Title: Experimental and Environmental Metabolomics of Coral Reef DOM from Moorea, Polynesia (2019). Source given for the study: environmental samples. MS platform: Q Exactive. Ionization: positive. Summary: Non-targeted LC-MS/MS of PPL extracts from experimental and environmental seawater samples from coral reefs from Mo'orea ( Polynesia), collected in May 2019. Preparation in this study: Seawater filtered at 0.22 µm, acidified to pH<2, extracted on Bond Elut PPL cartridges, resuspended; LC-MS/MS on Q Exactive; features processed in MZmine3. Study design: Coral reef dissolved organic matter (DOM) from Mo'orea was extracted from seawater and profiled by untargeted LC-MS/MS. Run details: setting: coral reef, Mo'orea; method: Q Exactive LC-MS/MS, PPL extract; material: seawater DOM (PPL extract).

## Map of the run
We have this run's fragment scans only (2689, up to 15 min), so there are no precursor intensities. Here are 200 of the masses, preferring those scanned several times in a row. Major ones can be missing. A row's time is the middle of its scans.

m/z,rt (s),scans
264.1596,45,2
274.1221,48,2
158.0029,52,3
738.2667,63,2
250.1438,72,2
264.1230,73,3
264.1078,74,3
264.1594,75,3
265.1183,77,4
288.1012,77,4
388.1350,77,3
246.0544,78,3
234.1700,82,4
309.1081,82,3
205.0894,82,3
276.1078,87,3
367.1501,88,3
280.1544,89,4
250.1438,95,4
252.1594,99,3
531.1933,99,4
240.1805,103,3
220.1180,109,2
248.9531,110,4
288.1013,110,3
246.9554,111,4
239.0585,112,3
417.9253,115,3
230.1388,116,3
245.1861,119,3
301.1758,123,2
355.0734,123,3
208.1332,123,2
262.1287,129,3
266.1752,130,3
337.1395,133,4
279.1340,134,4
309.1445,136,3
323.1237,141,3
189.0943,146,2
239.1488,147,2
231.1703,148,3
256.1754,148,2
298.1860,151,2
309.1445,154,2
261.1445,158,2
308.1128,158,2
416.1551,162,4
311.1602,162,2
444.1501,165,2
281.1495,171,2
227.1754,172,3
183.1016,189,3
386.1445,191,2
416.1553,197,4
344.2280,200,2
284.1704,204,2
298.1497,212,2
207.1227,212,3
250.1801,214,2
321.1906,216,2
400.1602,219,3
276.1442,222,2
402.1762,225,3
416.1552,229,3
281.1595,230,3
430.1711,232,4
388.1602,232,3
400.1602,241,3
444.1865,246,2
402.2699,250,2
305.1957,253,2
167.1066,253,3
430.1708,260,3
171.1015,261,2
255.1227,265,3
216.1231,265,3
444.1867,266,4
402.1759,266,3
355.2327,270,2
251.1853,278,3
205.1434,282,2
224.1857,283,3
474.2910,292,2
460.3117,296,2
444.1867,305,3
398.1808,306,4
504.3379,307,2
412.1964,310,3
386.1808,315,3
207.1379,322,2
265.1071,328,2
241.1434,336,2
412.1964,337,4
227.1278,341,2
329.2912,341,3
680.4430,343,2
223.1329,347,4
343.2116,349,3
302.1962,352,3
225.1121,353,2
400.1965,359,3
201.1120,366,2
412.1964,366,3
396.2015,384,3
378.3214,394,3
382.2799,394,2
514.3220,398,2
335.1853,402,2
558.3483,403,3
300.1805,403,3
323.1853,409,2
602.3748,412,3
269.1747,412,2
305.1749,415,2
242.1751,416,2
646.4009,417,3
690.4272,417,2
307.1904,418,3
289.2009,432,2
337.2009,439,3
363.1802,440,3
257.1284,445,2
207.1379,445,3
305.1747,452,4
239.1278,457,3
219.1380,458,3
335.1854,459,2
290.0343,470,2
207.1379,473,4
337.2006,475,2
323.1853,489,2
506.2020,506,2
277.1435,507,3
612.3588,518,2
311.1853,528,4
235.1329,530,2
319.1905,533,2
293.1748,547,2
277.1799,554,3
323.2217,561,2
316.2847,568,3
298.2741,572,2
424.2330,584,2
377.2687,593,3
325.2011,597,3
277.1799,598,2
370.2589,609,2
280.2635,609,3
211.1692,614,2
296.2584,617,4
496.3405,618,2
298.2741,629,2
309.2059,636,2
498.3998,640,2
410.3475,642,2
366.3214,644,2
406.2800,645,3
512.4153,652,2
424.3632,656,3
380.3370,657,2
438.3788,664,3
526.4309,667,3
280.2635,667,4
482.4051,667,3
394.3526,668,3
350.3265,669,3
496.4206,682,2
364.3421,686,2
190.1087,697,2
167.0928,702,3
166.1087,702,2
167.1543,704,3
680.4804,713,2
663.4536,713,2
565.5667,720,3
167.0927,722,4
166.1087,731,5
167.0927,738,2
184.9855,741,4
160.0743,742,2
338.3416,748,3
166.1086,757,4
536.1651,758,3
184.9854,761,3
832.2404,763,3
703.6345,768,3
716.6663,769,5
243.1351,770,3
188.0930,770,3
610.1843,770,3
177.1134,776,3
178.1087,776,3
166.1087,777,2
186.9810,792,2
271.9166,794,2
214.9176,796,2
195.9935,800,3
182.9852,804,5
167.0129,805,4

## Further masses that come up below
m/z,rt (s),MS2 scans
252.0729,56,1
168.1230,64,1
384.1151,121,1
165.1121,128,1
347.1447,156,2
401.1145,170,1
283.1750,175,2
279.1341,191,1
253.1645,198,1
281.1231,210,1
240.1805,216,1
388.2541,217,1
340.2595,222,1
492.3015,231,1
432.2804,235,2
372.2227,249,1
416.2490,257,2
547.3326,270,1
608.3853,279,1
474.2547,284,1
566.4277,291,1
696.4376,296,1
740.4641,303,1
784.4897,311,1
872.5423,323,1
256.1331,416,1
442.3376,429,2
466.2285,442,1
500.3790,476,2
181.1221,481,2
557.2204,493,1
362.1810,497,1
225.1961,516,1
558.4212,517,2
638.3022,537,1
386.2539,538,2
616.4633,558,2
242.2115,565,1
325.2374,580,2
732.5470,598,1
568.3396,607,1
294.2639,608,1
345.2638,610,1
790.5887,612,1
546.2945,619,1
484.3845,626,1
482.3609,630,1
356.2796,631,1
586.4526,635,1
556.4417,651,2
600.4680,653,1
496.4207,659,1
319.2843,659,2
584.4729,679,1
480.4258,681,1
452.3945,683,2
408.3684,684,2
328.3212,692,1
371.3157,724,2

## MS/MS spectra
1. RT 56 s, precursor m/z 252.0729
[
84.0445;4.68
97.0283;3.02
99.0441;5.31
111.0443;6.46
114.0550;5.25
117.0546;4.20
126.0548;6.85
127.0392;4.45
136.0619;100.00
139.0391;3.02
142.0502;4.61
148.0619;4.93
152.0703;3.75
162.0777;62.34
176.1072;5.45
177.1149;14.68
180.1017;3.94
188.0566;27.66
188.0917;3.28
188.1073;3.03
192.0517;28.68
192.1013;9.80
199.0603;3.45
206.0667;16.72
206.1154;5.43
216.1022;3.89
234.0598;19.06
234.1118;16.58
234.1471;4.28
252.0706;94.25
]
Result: Likely 2-(9H-purin-6-ylamino)butanedioic acid, O=C(O)CC(Nc1ncnc2[nH]cnc12)C(=O)O (C9H9N5O4, [M+H]+).
Possible structures for C9H9N5O4 [M+H]+ (probability): 0.70 2-(9H-purin-6-ylamino)butanedioic acid, O=C(O)CC(Nc1ncnc2[nH]cnc12)C(=O)O; 0.30 not listed
Peak formulas, by exact mass: 84.0445: C4H6NO+ (loss of C5H4N4O3); 99.0441: C5H7O2+ (loss of C4H3N5O2); 111.0443: C6H7O2+ (loss of C3H3N5O2); 114.0550: C5H8NO2+ (loss of C4H2N4O2); 126.0548: C6H8NO2+ (loss of C3H2N4O2); 127.0392: C6H7O3+ (loss of C3H3N5O); 136.0619: C5H6N5+ protonated adenine; 142.0502: C6H8NO3+ (loss of C3H2N4O); 148.0619: C6H6N5+ (loss of C3H4O4); 162.0777: C7H8N5+ (loss of C2H2O4); 188.0566: C8H6N5O+ (loss of CH2O2 + H2O); 192.0517: C7H6N5O2+ (piece *C(Nc1ncnc2[nH]cnc12)C(=O)O); 206.0667: C8H8N5O2+ (loss of CH2O2); 252.0706: precursor

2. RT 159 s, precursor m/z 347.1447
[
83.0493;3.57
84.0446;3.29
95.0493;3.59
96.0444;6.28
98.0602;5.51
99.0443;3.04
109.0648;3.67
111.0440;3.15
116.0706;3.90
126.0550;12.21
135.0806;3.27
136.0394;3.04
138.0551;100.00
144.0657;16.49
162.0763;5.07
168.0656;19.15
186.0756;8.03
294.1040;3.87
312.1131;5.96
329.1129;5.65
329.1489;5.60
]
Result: Likely (NAM)-A, CC(=O)NC1C(O)OC(CO)C(O)C1OC(C)C(=O)NC(C)C(=O)O or a close isomer (C14H24N2O9, [M+H-H2O]+). Likely class: Organooxygen compounds.
Possible structures for C14H24N2O9 [M+H-H2O]+ (probability): 0.49 (NAM)-A, CC(=O)NC1C(O)OC(CO)C(O)C1OC(C)C(=O)NC(C)C(=O)O; 0.51 not listed
Peak formulas, by exact mass: 96.0444: C5H6NO+; 98.0602: C5H8NO+; 126.0550: C6H8NO2+; 138.0551: C7H8NO2+; 144.0657: C6H10NO3+; 162.0763: C6H12NO4+ (loss of C8H11NO4); 168.0656: C8H10NO3+ (loss of C6H13NO5); 186.0756: C8H12NO4+ (loss of C6H11NO4)

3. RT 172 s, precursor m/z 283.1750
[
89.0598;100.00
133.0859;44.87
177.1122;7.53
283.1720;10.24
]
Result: Putatively Hexaethylene glycol (C12H26O7, [M+H]+): OCCOCCOCCOCCOCCOCCO.
Peak formulas, by exact mass: 89.0598: C4H9O2+ (piece *CCOCCO); 133.0859: C6H13O3+ (piece *CCOCCOCCO); 177.1122: C8H17O4+ (piece *CCOCCOCCOCCO); 283.1720: precursor

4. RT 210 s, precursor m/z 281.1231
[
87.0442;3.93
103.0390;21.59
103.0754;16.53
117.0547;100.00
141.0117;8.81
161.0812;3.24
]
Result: Tentatively COC(=O)COCCOCCOCCOCC(=O)O (C11H20O8, [M+H]+). Likely class: Carboxylic acids and derivatives.
Possible structures for C11H20O8 [M+H]+ (probability): 0.51 COC(=O)COCCOCCOCCOCC(=O)O; 0.49 not listed
Peak formulas, by exact mass: 103.0390: C4H7O3+ (loss of C7H14O5); 103.0754: C5H11O2+ (loss of C6H10O6); 117.0547: C5H9O3+ (loss of C6H12O5)

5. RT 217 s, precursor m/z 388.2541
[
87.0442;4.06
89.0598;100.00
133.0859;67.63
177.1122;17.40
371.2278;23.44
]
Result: Octaethylene glycol, OCCOCCOCCOCCOCCOCCOCCOCCO; C16H34O9, [M+NH4]+. No standard was run. Likely class: Organooxygen compounds.
Possible structures for C16H34O9 [M+NH4]+ (probability): 0.91 Octaethylene glycol, OCCOCCOCCOCCOCCOCCOCCOCCO; 0.09 not listed
Peak formulas, by exact mass: 87.0442: C4H7O2+; 89.0598: C4H9O2+ (piece *CCOCCO); 133.0859: C6H13O3+ (piece *CCOCCOCCO); 177.1122: C8H17O4+ (piece *CCOCCOCCOCCO); 371.2278: C16H35O9+ (loss of NH3)

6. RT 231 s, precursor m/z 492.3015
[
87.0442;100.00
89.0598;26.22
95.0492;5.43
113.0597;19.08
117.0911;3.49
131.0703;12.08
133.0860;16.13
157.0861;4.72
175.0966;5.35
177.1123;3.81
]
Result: Tentatively OCCOCCOCCOCCOCCOOCCOCCOCCOCCOCCO or a related isomer (C20H42O12, [M+NH4]+). Likely class: Organooxygen compounds.
Possible structures for C20H42O12 [M+NH4]+ (probability): 0.20 OCCOCCOCCOCCOCCOOCCOCCOCCOCCOCCO; 0.80 not listed
Peak formulas, by exact mass: 87.0442: C4H7O2+; 89.0598: C4H9O2+; 95.0492: C6H7O+; 113.0597: C6H9O2+; 131.0703: C6H11O3+; 133.0860: C6H13O3+; 157.0861: C8H13O3+; 175.0966: C8H15O4+

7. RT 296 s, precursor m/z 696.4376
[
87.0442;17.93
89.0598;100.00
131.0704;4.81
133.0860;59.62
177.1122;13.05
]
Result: Likely HO-PEG15-OH, OCCOCCOCCOCCOCCOCCOCCOCCOCCOCCOCCOCCOCCOCCOCCO (C30H62O16, [M+NH4]+). Likely class: Organooxygen compounds.
Possible structures for C30H62O16 [M+NH4]+ (probability): 0.89 HO-PEG15-OH, OCCOCCOCCOCCOCCOCCOCCOCCOCCOCCOCCOCCOCCOCCOCCO; 0.11 not listed
Peak formulas, by exact mass: 87.0442: C4H7O2+; 89.0598: C4H9O2+ (piece *CCOCCO); 131.0704: C6H11O3+; 133.0860: C6H13O3+ (piece *CCOCCOCCO); 177.1122: C8H17O4+ (piece *CCOCCOCCOCCO)

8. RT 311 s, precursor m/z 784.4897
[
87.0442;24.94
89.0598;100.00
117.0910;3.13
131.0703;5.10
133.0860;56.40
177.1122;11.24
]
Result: Likely HO-PEG17-OH, OCCOCCOCCOCCOCCOCCOCCOCCOCCOCCOCCOCCOCCOCCOCCOCCOCCO (C34H70O18, [M+NH4]+). Likely class: Organooxygen compounds.
Possible structures for C34H70O18 [M+NH4]+ (probability): 0.87 HO-PEG17-OH, OCCOCCOCCOCCOCCOCCOCCOCCOCCOCCOCCOCCOCCOCCOCCOCCOCCO; 0.13 not listed
Peak formulas, by exact mass: 87.0442: C4H7O2+; 89.0598: C4H9O2+ (piece *CCOCCO); 131.0703: C6H11O3+; 133.0860: C6H13O3+ (piece *CCOCCOCCO); 177.1122: C8H17O4+ (piece *CCOCCOCCOCCO)

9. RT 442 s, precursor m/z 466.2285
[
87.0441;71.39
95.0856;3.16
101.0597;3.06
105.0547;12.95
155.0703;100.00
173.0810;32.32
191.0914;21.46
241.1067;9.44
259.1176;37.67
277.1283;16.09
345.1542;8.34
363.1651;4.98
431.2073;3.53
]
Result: Likely CC(O)CC(=O)OC(C)CC(=O)OC(C)CC(=O)OC(C)CC(=O)OC(C)CC(=O)O (C20H32O11, [M+NH4]+). Likely class: Carboxylic acids and derivatives.
Possible structures for C20H32O11 [M+NH4]+ (probability): 0.73 CC(O)CC(=O)OC(C)CC(=O)OC(C)CC(=O)OC(C)CC(=O)OC(C)CC(=O)O; 0.27 not listed
Peak formulas, by exact mass: 87.0441: C4H7O2+; 105.0547: C4H9O3+; 155.0703: C8H11O3+; 173.0810: C8H13O4+; 191.0914: C8H15O5+; 241.1067: C12H17O5+; 259.1176: C12H19O6+; 277.1283: C12H21O7+ (loss of C8H15NO4); 345.1542: C16H25O8+ (loss of C4H11NO3); 363.1651: C16H27O9+ (loss of C4H9NO2)

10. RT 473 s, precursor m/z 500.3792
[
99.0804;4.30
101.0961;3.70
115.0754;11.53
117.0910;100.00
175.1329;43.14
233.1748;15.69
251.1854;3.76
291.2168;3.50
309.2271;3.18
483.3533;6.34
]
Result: Likely PPG (8), CC(O)COC(C)COC(C)COC(C)COC(C)COC(C)COC(C)COC(C)CO (C24H50O9, [M+NH4]+). Likely class: Organooxygen compounds.
Possible structures for C24H50O9 [M+NH4]+ (probability): 0.77 PPG (8), CC(O)COC(C)COC(C)COC(C)COC(C)COC(C)COC(C)COC(C)CO; 0.05 OCCCOCCCOCCCOCCCOCCCOCCCOCCCOCCCO; 0.04 CC(O)COC(C)COC(C)COC(C)COCC(C)OCC(C)OCC(C)OCC(C)O; 0.14 not listed
Peak formulas, by exact mass: 99.0804: C6H11O+; 115.0754: C6H11O2+; 117.0910: C6H13O2+; 175.1329: C9H19O3+; 233.1748: C12H25O4+; 483.3533: C24H51O9+ (loss of NH3)

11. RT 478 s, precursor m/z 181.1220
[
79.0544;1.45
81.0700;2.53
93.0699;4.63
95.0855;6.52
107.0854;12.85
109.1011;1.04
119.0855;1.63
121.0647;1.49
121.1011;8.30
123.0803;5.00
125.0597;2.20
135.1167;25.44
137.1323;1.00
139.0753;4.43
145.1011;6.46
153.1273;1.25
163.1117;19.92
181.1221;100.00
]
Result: Putatively Dihydroactinidiolide (C11H16O2, [M+H]+): CC1(C)CCCC2(C)OC(=O)C=C12. Class: Organoheterocyclic compounds / Benzofurans.
Peak formulas, by exact mass: 79.0544: C6H7+ (loss of C5H10O2); 81.0700: C6H9+ (loss of C5H8O2); 93.0699: C7H9+ (loss of C4H8O2); 95.0855: C7H11+ (loss of C4H6O2); 107.0854: C8H11+ (loss of C3H6O2); 109.1011: C8H13+ (loss of C3H4O2); 119.0855: C9H11+ (loss of C2H6O2); 121.0647: C8H9O+ (loss of C3H8O); 123.0803: C8H11O+ (loss of C3H6O); 125.0597: C7H9O2+ (loss of C4H8); 135.1167: C10H15+ (loss of CH2O2); 137.1323: C10H17+ (loss of CO2); 139.0753: C8H11O2+ (loss of C3H6); 145.1011: C11H13+ (loss of 2 H2O); 153.1273: C10H17O+ (loss of CO); 163.1117: C11H15O+ (loss of H2O); 181.1221: precursor

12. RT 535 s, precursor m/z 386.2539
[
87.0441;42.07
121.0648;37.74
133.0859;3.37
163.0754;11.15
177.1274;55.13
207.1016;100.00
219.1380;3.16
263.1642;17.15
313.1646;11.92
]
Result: Likely Cc1cc(CCC(=O)OCCOCCOCCO)cc(C(C)(C)C)c1O (C20H32O6, [M+NH4]+). Likely class: Benzene and substituted derivatives.
Possible structures for C20H32O6 [M+NH4]+ (probability): 0.80 Cc1cc(CCC(=O)OCCOCCOCCO)cc(C(C)(C)C)c1O; 0.20 not listed
Peak formulas, by exact mass: 87.0441: C4H7O2+; 121.0648: C8H9O+; 163.0754: C10H11O2+; 177.1274: C12H17O+ (piece *Cc1cc(C)c(O)c(C(C)(C)C)c1); 207.1016: C12H15O3+; 313.1646: C16H25O6+ (piece *c1cc(CCC(=O)OCCOCCOCCO)cc(C)c1O)

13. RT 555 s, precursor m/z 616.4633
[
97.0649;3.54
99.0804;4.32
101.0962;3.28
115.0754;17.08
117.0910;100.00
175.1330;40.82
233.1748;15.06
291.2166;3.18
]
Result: PPG (10), CC(O)COC(C)COC(C)COC(C)COC(C)COC(C)COC(C)COC(C)COC(C)COC(C)CO or a close isomer (C30H62O11, [M+NH4]+). Likely class: Organooxygen compounds.
Possible structures for C30H62O11 [M+NH4]+ (probability): 0.48 PPG (10), CC(O)COC(C)COC(C)COC(C)COC(C)COC(C)COC(C)COC(C)COC(C)COC(C)CO; 0.10 CC(O)COC(C)COC(C)COC(C)COC(C)COCC(C)OCC(C)OCC(C)OCC(C)OCC(C)O; 0.42 not listed
Peak formulas, by exact mass: 99.0804: C6H11O+; 115.0754: C6H11O2+; 117.0910: C6H13O2+; 175.1330: C9H19O3+; 233.1748: C12H25O4+

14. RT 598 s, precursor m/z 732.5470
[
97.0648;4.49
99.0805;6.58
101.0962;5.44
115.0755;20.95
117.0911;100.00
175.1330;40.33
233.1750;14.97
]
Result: Likely PPG (12), CC(O)COC(C)COC(C)COC(C)COC(C)COC(C)COC(C)COC(C)COC(C)COC(C)COC(C)COC(C)CO (C36H74O13, [M+NH4]+). Likely class: Organooxygen compounds.
Possible structures for C36H74O13 [M+NH4]+ (probability): 0.89 PPG (12), CC(O)COC(C)COC(C)COC(C)COC(C)COC(C)COC(C)COC(C)COC(C)COC(C)COC(C)COC(C)CO; 0.11 not listed
Peak formulas, by exact mass: 97.0648: C6H9O+; 99.0805: C6H11O+; 101.0962: C6H13O+; 115.0755: C6H11O2+; 117.0911: C6H13O2+; 175.1330: C9H19O3+; 233.1750: C12H25O4+

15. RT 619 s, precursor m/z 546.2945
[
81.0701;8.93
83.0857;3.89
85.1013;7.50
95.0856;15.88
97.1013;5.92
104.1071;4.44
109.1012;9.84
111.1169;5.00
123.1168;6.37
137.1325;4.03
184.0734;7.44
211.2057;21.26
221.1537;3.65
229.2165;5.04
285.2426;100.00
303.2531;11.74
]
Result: A weak lead: SQMG 14:0, C23H44O11S, [M+NH4]+.
Peak formulas, by exact mass: 81.0701: C6H9+; 85.1013: C6H13+; 95.0856: C7H11+; 97.1013: C7H13+; 109.1012: C8H13+; 111.1169: C8H15+; 123.1168: C9H15+; 137.1325: C10H17+; 211.2057: C14H27O+; 229.2165: C14H29O2+; 285.2426: C17H33O3+; 303.2531: C17H35O4+

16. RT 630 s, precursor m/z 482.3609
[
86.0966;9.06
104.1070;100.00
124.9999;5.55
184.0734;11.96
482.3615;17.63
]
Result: Likely the lipid LPC O-16:0 (C24H52NO6P, [M+H]+).
Peak formulas, by exact mass: 86.0966: C5H12N+; 104.1070: C5H14NO+; 124.9999: C2H6O4P+; 184.0734: C5H15NO4P+; 482.3615: precursor

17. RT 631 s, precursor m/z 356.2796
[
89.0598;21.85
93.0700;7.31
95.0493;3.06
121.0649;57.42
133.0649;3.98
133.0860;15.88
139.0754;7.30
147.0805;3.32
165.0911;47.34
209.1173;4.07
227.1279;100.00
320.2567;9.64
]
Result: Tentatively CC(C)(C)CC(C)(C)c1ccc(OCCOCCOCCO)cc1 (C20H34O4, [M+NH4]+). Likely class: Benzene and substituted derivatives.
Possible structures for C20H34O4 [M+NH4]+ (probability): 0.63 CC(C)(C)CC(C)(C)c1ccc(OCCOCCOCCO)cc1; 0.06 CCCCCC(C)(C)c1ccc(OCCOCCOCCO)cc1; 0.31 not listed
Peak formulas, by exact mass: 93.0700: C7H9+; 121.0649: C8H9O+; 139.0754: C8H11O2+; 165.0911: C10H13O2+; 227.1279: C12H19O4+ (loss of C8H19N)

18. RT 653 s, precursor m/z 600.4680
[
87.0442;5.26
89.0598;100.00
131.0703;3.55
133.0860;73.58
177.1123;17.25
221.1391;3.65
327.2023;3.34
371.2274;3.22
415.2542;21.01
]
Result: Likely Polidocanol, CCCCCCCCCCCCOCCOCCOCCOCCOCCOCCOCCOCCOCCO or a close isomer (C30H62O10, [M+NH4]+).
Peak formulas, by exact mass: 87.0442: C4H7O2+; 89.0598: C4H9O2+; 133.0860: C6H13O3+; 177.1123: C8H17O4+; 415.2542: C18H39O10+ (loss of C12H27N)

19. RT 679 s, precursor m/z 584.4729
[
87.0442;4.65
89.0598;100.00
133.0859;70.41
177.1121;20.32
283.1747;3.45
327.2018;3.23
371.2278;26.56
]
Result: Tentatively CCCCCCCCCCCCCCOCCOCCOCCOCCOCCOCCOCCOCCO or a related isomer (C30H62O9, [M+NH4]+). Likely class: Organooxygen compounds.
Peak formulas, by exact mass: 87.0442: C4H7O2+; 89.0598: C4H9O2+; 133.0859: C6H13O3+; 177.1121: C8H17O4+; 371.2278: C16H35O9+

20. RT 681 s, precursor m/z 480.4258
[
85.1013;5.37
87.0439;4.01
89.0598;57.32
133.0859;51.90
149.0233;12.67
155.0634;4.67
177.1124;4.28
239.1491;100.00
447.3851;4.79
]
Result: Tentatively 2-[2-[2-[2-(2-hexadecoxyethoxy)ethoxy]ethoxy]ethoxy]ethanol, CCCCCCCCCCCCCCCCOCCOCCOCCOCCOCCO or a related isomer (C26H54O6, [M+NH4]+). Likely class: Organooxygen compounds.
Peak formulas, by exact mass: 85.1013: C6H13+; 87.0439: C4H7O2+; 239.1491: C10H23O6+

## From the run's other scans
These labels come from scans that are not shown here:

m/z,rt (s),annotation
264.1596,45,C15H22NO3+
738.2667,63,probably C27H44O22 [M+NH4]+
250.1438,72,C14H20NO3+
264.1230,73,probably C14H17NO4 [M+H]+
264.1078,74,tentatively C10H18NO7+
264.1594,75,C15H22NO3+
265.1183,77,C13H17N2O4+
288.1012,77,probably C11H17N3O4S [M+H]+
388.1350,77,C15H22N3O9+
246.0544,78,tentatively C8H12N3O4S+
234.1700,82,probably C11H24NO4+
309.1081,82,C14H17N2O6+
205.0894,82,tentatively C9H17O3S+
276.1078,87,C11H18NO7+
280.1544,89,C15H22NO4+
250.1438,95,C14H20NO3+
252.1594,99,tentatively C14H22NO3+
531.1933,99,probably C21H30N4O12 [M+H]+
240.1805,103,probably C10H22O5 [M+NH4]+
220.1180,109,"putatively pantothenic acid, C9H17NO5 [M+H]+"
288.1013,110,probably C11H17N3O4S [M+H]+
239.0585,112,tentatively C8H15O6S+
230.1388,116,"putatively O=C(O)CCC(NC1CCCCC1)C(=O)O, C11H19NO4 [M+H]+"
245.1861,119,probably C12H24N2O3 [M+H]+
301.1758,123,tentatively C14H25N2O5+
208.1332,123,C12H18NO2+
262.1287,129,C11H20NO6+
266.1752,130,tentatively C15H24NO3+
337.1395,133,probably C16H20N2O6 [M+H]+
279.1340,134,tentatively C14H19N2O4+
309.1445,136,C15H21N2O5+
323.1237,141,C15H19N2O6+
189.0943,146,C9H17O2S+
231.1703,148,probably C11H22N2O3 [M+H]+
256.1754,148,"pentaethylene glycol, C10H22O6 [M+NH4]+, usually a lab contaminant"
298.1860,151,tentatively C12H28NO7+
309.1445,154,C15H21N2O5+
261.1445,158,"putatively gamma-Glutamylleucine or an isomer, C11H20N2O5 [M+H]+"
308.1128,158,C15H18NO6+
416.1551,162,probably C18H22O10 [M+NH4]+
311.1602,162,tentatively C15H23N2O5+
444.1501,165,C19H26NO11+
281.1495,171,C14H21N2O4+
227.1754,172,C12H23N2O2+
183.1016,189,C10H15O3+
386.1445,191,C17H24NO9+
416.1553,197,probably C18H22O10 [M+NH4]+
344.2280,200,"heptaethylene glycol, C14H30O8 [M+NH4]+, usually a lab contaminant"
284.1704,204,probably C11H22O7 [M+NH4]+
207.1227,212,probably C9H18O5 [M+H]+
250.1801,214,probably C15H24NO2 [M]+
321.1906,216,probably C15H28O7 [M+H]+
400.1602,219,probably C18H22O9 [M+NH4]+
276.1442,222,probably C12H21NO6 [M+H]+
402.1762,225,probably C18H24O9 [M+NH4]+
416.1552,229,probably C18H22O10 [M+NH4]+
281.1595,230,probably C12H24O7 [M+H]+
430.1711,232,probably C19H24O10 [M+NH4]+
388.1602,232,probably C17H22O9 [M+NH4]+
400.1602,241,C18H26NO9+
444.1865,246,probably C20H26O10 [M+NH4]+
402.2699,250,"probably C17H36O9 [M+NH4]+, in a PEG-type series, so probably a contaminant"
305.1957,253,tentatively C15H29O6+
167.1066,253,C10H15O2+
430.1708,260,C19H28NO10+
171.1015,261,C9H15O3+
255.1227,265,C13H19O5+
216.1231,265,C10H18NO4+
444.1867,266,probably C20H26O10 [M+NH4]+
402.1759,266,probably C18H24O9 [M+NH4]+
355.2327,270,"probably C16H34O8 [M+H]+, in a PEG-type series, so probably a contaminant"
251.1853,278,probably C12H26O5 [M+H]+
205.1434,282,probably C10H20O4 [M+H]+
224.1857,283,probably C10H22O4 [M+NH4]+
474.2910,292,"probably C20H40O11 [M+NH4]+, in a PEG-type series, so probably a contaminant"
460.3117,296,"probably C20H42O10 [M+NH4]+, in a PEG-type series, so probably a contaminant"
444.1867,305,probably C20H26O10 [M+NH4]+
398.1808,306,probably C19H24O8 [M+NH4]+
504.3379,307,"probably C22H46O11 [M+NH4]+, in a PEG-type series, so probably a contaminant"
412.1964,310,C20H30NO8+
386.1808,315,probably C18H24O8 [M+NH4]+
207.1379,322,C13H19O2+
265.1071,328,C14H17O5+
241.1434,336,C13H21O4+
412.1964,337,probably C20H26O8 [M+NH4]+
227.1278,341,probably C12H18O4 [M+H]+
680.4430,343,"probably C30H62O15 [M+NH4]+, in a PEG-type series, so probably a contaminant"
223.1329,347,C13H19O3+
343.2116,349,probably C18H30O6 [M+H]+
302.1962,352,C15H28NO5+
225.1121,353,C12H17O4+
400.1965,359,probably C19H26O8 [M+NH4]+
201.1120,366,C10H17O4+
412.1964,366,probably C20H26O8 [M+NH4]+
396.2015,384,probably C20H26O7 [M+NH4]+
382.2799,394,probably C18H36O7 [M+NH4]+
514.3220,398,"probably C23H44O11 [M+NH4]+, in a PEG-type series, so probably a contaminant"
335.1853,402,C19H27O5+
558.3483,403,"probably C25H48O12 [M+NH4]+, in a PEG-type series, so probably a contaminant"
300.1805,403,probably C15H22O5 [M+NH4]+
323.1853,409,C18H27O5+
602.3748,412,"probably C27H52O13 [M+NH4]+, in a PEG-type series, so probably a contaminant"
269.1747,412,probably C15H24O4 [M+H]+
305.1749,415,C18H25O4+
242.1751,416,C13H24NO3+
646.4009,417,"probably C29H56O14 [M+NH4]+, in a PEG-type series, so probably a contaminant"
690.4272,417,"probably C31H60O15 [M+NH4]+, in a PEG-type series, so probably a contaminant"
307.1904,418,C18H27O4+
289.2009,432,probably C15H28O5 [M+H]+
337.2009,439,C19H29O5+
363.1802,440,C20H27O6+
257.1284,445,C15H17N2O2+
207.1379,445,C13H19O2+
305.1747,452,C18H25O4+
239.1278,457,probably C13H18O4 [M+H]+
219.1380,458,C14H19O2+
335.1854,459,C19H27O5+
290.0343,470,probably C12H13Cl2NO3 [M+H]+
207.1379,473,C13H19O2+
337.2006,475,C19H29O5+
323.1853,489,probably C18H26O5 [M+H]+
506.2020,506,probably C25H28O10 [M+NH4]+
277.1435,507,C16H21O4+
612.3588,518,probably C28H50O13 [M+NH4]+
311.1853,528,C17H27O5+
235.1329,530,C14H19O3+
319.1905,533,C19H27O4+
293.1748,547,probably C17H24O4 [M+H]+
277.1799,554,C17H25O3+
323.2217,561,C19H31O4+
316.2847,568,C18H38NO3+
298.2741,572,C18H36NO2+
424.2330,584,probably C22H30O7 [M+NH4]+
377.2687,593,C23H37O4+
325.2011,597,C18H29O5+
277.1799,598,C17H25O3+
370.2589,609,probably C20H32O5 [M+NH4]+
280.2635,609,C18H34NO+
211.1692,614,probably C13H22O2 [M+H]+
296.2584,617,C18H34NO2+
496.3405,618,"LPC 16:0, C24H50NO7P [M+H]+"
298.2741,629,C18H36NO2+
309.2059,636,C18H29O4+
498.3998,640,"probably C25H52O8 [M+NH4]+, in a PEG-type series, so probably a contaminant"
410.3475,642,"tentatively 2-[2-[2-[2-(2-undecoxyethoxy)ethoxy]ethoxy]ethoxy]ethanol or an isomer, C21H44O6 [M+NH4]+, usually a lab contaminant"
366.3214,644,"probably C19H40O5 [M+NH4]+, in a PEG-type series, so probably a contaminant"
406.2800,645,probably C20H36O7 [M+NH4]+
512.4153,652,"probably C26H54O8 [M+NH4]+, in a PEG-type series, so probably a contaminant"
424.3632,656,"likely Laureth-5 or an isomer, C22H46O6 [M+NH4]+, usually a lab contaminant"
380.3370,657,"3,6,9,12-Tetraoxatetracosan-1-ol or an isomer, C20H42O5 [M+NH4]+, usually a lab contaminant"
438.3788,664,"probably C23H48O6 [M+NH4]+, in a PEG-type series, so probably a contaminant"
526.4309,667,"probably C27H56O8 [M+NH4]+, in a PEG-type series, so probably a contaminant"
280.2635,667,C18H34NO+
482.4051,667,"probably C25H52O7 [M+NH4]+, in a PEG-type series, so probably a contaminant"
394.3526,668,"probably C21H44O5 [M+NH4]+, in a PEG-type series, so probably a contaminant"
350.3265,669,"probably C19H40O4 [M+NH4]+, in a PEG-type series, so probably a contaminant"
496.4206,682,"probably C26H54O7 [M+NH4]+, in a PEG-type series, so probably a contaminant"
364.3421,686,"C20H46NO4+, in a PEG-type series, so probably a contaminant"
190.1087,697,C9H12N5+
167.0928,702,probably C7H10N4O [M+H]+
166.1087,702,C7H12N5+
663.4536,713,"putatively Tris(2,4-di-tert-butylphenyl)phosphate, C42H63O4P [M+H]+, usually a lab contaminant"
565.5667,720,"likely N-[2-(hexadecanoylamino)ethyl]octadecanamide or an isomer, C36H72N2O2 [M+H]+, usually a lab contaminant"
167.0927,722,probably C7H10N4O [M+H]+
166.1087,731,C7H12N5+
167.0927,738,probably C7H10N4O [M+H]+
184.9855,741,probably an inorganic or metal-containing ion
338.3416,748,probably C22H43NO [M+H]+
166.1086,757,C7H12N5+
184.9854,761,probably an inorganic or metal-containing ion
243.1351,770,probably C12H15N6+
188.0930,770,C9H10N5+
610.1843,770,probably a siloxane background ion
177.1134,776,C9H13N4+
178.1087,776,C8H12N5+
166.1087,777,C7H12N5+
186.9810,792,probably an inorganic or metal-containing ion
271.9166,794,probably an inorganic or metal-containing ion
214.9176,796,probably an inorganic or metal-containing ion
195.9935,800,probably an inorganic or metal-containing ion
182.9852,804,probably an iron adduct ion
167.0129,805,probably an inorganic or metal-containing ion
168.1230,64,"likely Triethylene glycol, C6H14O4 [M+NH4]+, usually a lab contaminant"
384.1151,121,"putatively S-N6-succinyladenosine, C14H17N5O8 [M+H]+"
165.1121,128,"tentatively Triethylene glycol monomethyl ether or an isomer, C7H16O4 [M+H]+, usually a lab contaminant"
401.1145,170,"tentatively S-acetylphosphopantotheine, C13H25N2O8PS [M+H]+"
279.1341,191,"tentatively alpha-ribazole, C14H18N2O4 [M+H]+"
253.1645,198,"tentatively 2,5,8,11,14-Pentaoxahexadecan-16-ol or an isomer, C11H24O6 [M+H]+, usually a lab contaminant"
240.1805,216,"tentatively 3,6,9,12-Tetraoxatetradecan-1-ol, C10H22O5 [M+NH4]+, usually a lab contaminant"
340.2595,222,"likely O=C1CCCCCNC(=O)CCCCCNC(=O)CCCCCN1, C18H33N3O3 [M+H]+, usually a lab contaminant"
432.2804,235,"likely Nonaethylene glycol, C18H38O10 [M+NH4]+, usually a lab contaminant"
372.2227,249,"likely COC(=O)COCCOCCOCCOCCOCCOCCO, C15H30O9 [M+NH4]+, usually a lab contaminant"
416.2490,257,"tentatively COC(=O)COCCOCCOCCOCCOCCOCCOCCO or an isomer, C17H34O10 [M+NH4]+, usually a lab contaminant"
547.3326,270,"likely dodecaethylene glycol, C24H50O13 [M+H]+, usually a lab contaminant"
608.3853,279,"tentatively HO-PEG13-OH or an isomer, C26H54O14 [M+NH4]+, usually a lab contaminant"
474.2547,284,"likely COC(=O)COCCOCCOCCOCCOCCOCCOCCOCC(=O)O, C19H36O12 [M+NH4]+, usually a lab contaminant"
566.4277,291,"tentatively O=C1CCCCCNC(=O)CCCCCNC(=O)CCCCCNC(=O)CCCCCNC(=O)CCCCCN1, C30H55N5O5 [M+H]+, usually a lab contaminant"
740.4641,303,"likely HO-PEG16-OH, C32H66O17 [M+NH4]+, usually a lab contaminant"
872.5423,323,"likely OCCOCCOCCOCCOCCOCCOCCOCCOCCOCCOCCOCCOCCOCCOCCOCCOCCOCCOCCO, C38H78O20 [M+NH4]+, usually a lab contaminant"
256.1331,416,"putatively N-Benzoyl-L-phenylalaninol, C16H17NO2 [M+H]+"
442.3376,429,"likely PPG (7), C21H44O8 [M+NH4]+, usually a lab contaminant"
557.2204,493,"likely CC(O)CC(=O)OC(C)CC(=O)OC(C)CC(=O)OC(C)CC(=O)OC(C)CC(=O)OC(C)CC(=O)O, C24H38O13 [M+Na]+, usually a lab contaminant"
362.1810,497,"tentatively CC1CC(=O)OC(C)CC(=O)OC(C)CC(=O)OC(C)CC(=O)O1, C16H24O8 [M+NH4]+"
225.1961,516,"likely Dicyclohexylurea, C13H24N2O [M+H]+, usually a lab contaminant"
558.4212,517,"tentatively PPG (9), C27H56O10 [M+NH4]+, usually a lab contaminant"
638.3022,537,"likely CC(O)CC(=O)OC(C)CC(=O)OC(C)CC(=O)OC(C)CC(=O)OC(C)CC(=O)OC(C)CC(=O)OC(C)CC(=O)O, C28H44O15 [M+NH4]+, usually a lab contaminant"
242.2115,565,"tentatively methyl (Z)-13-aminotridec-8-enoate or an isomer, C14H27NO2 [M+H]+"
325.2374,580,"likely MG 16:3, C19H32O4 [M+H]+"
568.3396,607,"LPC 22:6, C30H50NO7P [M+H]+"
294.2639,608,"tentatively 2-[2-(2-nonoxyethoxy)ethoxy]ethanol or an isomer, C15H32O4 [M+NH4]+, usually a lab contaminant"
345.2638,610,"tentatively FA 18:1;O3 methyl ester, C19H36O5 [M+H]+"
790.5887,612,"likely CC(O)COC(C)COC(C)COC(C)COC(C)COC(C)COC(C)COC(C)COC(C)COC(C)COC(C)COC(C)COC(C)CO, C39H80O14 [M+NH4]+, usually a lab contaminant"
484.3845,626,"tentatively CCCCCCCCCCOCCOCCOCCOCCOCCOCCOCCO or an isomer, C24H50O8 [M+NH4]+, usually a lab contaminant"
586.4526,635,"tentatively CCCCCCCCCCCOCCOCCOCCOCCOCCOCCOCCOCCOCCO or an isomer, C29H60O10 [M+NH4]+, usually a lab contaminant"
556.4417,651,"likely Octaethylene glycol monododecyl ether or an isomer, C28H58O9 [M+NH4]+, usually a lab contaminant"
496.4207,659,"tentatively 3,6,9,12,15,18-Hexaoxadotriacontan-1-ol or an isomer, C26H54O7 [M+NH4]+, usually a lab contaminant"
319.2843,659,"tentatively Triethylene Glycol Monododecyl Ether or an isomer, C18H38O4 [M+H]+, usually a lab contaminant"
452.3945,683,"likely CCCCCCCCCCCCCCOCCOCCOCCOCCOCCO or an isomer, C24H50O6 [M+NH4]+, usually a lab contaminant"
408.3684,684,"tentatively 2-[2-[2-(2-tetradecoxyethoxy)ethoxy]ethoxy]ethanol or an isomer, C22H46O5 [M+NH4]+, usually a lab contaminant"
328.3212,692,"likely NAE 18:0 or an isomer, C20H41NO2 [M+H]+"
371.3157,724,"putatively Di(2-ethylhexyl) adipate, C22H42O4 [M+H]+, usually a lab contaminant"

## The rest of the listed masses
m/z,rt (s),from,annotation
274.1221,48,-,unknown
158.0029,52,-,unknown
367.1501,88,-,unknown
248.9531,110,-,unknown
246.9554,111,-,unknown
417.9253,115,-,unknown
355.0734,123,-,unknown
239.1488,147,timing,"probably [M+H]+ of the molecule that gives 256.1754 (pentaethylene glycol), usually a lab contaminant"
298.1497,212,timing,"probably [M+NH4]+ of the molecule that gives 281.1231 (tentatively COC(=O)COCCOCCOCCOCC(=O)O), usually a lab contaminant"
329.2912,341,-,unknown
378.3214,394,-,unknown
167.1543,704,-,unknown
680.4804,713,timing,"probably [M+NH4]+ of the molecule that gives 663.4536 (putatively Tris(2,4-di-tert-butylphenyl)phosphate), usually a lab contaminant"
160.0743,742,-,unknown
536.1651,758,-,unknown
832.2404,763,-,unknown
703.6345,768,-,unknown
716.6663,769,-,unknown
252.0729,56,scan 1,"likely 2-(9H-purin-6-ylamino)butanedioic acid, C9H9N5O4 [M+H]+"
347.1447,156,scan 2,"likely (NAM)-A or an isomer, C14H24N2O9 [M+H-H2O]+"
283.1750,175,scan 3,"putatively Hexaethylene glycol, C12H26O7 [M+H]+, usually a lab contaminant"
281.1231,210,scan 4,"tentatively COC(=O)COCCOCCOCCOCC(=O)O, C11H20O8 [M+H]+, usually a lab contaminant"
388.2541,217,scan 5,"Octaethylene glycol, C16H34O9 [M+NH4]+, usually a lab contaminant"
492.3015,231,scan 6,"tentatively OCCOCCOCCOCCOCCOOCCOCCOCCOCCOCCO or an isomer, C20H42O12 [M+NH4]+, usually a lab contaminant"
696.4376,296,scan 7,"likely HO-PEG15-OH, C30H62O16 [M+NH4]+, usually a lab contaminant"
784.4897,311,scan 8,"likely HO-PEG17-OH, C34H70O18 [M+NH4]+, usually a lab contaminant"
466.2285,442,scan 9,"likely CC(O)CC(=O)OC(C)CC(=O)OC(C)CC(=O)OC(C)CC(=O)OC(C)CC(=O)O, C20H32O11 [M+NH4]+"
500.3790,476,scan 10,"likely PPG (8), C24H50O9 [M+NH4]+, usually a lab contaminant"
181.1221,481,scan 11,"putatively Dihydroactinidiolide, C11H16O2 [M+H]+"
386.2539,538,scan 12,"likely Cc1cc(CCC(=O)OCCOCCOCCO)cc(C(C)(C)C)c1O, C20H32O6 [M+NH4]+, usually a lab contaminant"
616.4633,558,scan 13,"PPG (10) or an isomer, C30H62O11 [M+NH4]+, usually a lab contaminant"
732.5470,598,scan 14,"likely PPG (12), C36H74O13 [M+NH4]+, usually a lab contaminant"
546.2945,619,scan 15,"tentatively SQMG 14:0, C23H44O11S [M+NH4]+"
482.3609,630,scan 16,"likely LPC O-16:0, C24H52NO6P [M+H]+"
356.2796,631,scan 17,"tentatively CC(C)(C)CC(C)(C)c1ccc(OCCOCCOCCO)cc1, C20H34O4 [M+NH4]+, usually a lab contaminant"
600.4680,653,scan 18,"likely Polidocanol or an isomer, C30H62O10 [M+NH4]+, usually a lab contaminant"
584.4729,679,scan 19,"tentatively CCCCCCCCCCCCCCOCCOCCOCCOCCOCCOCCOCCOCCO or an isomer, C30H62O9 [M+NH4]+, usually a lab contaminant"
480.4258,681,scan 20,"tentatively 2-[2-[2-[2-(2-hexadecoxyethoxy)ethoxy]ethoxy]ethoxy]ethanol or an isomer, C26H54O6 [M+NH4]+, usually a lab contaminant"

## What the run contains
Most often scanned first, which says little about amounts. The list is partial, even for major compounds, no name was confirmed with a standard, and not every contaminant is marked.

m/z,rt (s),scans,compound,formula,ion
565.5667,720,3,"likely N-[2-(hexadecanoylamino)ethyl]octadecanamide or an isomer, usually a lab contaminant",C36H72N2O2,[M+H]+
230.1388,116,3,putatively O=C(O)CCC(NC1CCCCC1)C(=O)O,C11H19NO4,[M+H]+
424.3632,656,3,"likely Laureth-5 or an isomer, usually a lab contaminant",C22H46O6,[M+NH4]+
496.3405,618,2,LPC 16:0,C24H50NO7P,[M+H]+
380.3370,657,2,"3,6,9,12-Tetraoxatetracosan-1-ol or an isomer, usually a lab contaminant",C20H42O5,[M+NH4]+
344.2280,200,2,"heptaethylene glycol, usually a lab contaminant",C14H30O8,[M+NH4]+
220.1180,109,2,putatively pantothenic acid,C9H17NO5,[M+H]+
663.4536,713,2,"putatively Tris(2,4-di-tert-butylphenyl)phosphate, usually a lab contaminant",C42H63O4P,[M+H]+
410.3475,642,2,"tentatively 2-[2-[2-[2-(2-undecoxyethoxy)ethoxy]ethoxy]ethoxy]ethanol or an isomer, usually a lab contaminant",C21H44O6,[M+NH4]+
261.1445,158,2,putatively gamma-Glutamylleucine or an isomer,C11H20N2O5,[M+H]+
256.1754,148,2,"pentaethylene glycol, usually a lab contaminant",C10H22O6,[M+NH4]+
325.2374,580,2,likely MG 16:3,C19H32O4,[M+H]+
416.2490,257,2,"tentatively COC(=O)COCCOCCOCCOCCOCCOCCOCCO or an isomer, usually a lab contaminant",C17H34O10,[M+NH4]+
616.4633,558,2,"PPG (10) or an isomer, usually a lab contaminant",C30H62O11,[M+NH4]+
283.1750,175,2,"putatively Hexaethylene glycol, usually a lab contaminant",C12H26O7,[M+H]+
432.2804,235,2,"likely Nonaethylene glycol, usually a lab contaminant",C18H38O10,[M+NH4]+
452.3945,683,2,"likely CCCCCCCCCCCCCCOCCOCCOCCOCCOCCO or an isomer, usually a lab contaminant",C24H50O6,[M+NH4]+
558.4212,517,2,"tentatively PPG (9), usually a lab contaminant",C27H56O10,[M+NH4]+
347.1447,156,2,likely (NAM)-A or an isomer,C14H24N2O9,[M+H-H2O]+
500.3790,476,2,"likely PPG (8), usually a lab contaminant",C24H50O9,[M+NH4]+
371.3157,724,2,"putatively Di(2-ethylhexyl) adipate, usually a lab contaminant",C22H42O4,[M+H]+
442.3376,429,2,"likely PPG (7), usually a lab contaminant",C21H44O8,[M+NH4]+
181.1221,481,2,putatively Dihydroactinidiolide,C11H16O2,[M+H]+
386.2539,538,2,"likely Cc1cc(CCC(=O)OCCOCCOCCO)cc(C(C)(C)C)c1O, usually a lab contaminant",C20H32O6,[M+NH4]+
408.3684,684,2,"tentatively 2-[2-[2-(2-tetradecoxyethoxy)ethoxy]ethoxy]ethanol or an isomer, usually a lab contaminant",C22H46O5,[M+NH4]+
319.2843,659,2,"tentatively Triethylene Glycol Monododecyl Ether or an isomer, usually a lab contaminant",C18H38O4,[M+H]+
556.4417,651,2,"likely Octaethylene glycol monododecyl ether or an isomer, usually a lab contaminant",C28H58O9,[M+NH4]+
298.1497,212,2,"tentatively COC(=O)COCCOCCOCCOCC(=O)O, usually a lab contaminant",C11H20O8,probably [M+NH4]+
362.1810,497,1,tentatively CC1CC(=O)OC(C)CC(=O)OC(C)CC(=O)OC(C)CC(=O)O1,C16H24O8,[M+NH4]+
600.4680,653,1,"likely Polidocanol or an isomer, usually a lab contaminant",C30H62O10,[M+NH4]+
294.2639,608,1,"tentatively 2-[2-(2-nonoxyethoxy)ethoxy]ethanol or an isomer, usually a lab contaminant",C15H32O4,[M+NH4]+
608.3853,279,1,"tentatively HO-PEG13-OH or an isomer, usually a lab contaminant",C26H54O14,[M+NH4]+
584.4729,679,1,"tentatively CCCCCCCCCCCCCCOCCOCCOCCOCCOCCOCCOCCOCCO or an isomer, usually a lab contaminant",C30H62O9,[M+NH4]+
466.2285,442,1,likely CC(O)CC(=O)OC(C)CC(=O)OC(C)CC(=O)OC(C)CC(=O)OC(C)CC(=O)O,C20H32O11,[M+NH4]+
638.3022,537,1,"likely CC(O)CC(=O)OC(C)CC(=O)OC(C)CC(=O)OC(C)CC(=O)OC(C)CC(=O)OC(C)CC(=O)OC(C)CC(=O)O, usually a lab contaminant",C28H44O15,[M+NH4]+
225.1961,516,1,"likely Dicyclohexylurea, usually a lab contaminant",C13H24N2O,[M+H]+
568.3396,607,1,LPC 22:6,C30H50NO7P,[M+H]+
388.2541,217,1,"Octaethylene glycol, usually a lab contaminant",C16H34O9,[M+NH4]+
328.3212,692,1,likely NAE 18:0 or an isomer,C20H41NO2,[M+H]+
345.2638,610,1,tentatively FA 18:1;O3 methyl ester,C19H36O5,[M+H]+
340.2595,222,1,"likely O=C1CCCCCNC(=O)CCCCCNC(=O)CCCCCN1, usually a lab contaminant",C18H33N3O3,[M+H]+
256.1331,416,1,putatively N-Benzoyl-L-phenylalaninol,C16H17NO2,[M+H]+
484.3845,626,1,"tentatively CCCCCCCCCCOCCOCCOCCOCCOCCOCCOCCO or an isomer, usually a lab contaminant",C24H50O8,[M+NH4]+
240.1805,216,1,"tentatively 3,6,9,12-Tetraoxatetradecan-1-ol, usually a lab contaminant",C10H22O5,[M+NH4]+
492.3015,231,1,"tentatively OCCOCCOCCOCCOCCOOCCOCCOCCOCCOCCO or an isomer, usually a lab contaminant",C20H42O12,[M+NH4]+
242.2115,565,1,tentatively methyl (Z)-13-aminotridec-8-enoate or an isomer,C14H27NO2,[M+H]+
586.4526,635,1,"tentatively CCCCCCCCCCCOCCOCCOCCOCCOCCOCCOCCOCCOCCO or an isomer, usually a lab contaminant",C29H60O10,[M+NH4]+
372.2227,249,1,"likely COC(=O)COCCOCCOCCOCCOCCOCCO, usually a lab contaminant",C15H30O9,[M+NH4]+
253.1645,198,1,"tentatively 2,5,8,11,14-Pentaoxahexadecan-16-ol or an isomer, usually a lab contaminant",C11H24O6,[M+H]+
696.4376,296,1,"likely HO-PEG15-OH, usually a lab contaminant",C30H62O16,[M+NH4]+
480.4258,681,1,"tentatively 2-[2-[2-[2-(2-hexadecoxyethoxy)ethoxy]ethoxy]ethoxy]ethanol or an isomer, usually a lab contaminant",C26H54O6,[M+NH4]+
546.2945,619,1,tentatively SQMG 14:0,C23H44O11S,[M+NH4]+
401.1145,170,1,tentatively S-acetylphosphopantotheine,C13H25N2O8PS,[M+H]+
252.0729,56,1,likely 2-(9H-purin-6-ylamino)butanedioic acid,C9H9N5O4,[M+H]+
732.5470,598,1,"likely PPG (12), usually a lab contaminant",C36H74O13,[M+NH4]+
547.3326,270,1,"likely dodecaethylene glycol, usually a lab contaminant",C24H50O13,[M+H]+
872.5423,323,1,"likely OCCOCCOCCOCCOCCOCCOCCOCCOCCOCCOCCOCCOCCOCCOCCOCCOCCOCCOCCO, usually a lab contaminant",C38H78O20,[M+NH4]+
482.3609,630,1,likely LPC O-16:0,C24H52NO6P,[M+H]+
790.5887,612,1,"likely CC(O)COC(C)COC(C)COC(C)COC(C)COC(C)COC(C)COC(C)COC(C)COC(C)COC(C)COC(C)COC(C)CO, usually a lab contaminant",C39H80O14,[M+NH4]+
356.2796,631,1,"tentatively CC(C)(C)CC(C)(C)c1ccc(OCCOCCOCCO)cc1, usually a lab contaminant",C20H34O4,[M+NH4]+
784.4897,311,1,"likely HO-PEG17-OH, usually a lab contaminant",C34H70O18,[M+NH4]+
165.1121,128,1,"tentatively Triethylene glycol monomethyl ether or an isomer, usually a lab contaminant",C7H16O4,[M+H]+
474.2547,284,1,"likely COC(=O)COCCOCCOCCOCCOCCOCCOCCOCC(=O)O, usually a lab contaminant",C19H36O12,[M+NH4]+
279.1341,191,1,tentatively alpha-ribazole,C14H18N2O4,[M+H]+
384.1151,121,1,putatively S-N6-succinyladenosine,C14H17N5O8,[M+H]+
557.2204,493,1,"likely CC(O)CC(=O)OC(C)CC(=O)OC(C)CC(=O)OC(C)CC(=O)OC(C)CC(=O)OC(C)CC(=O)O, usually a lab contaminant",C24H38O13,[M+Na]+
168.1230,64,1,"likely Triethylene glycol, usually a lab contaminant",C6H14O4,[M+NH4]+
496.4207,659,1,"tentatively 3,6,9,12,15,18-Hexaoxadotriacontan-1-ol or an isomer, usually a lab contaminant",C26H54O7,[M+NH4]+
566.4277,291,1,"tentatively O=C1CCCCCNC(=O)CCCCCNC(=O)CCCCCNC(=O)CCCCCNC(=O)CCCCCN1, usually a lab contaminant",C30H55N5O5,[M+H]+
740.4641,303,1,"likely HO-PEG16-OH, usually a lab contaminant",C32H66O17,[M+NH4]+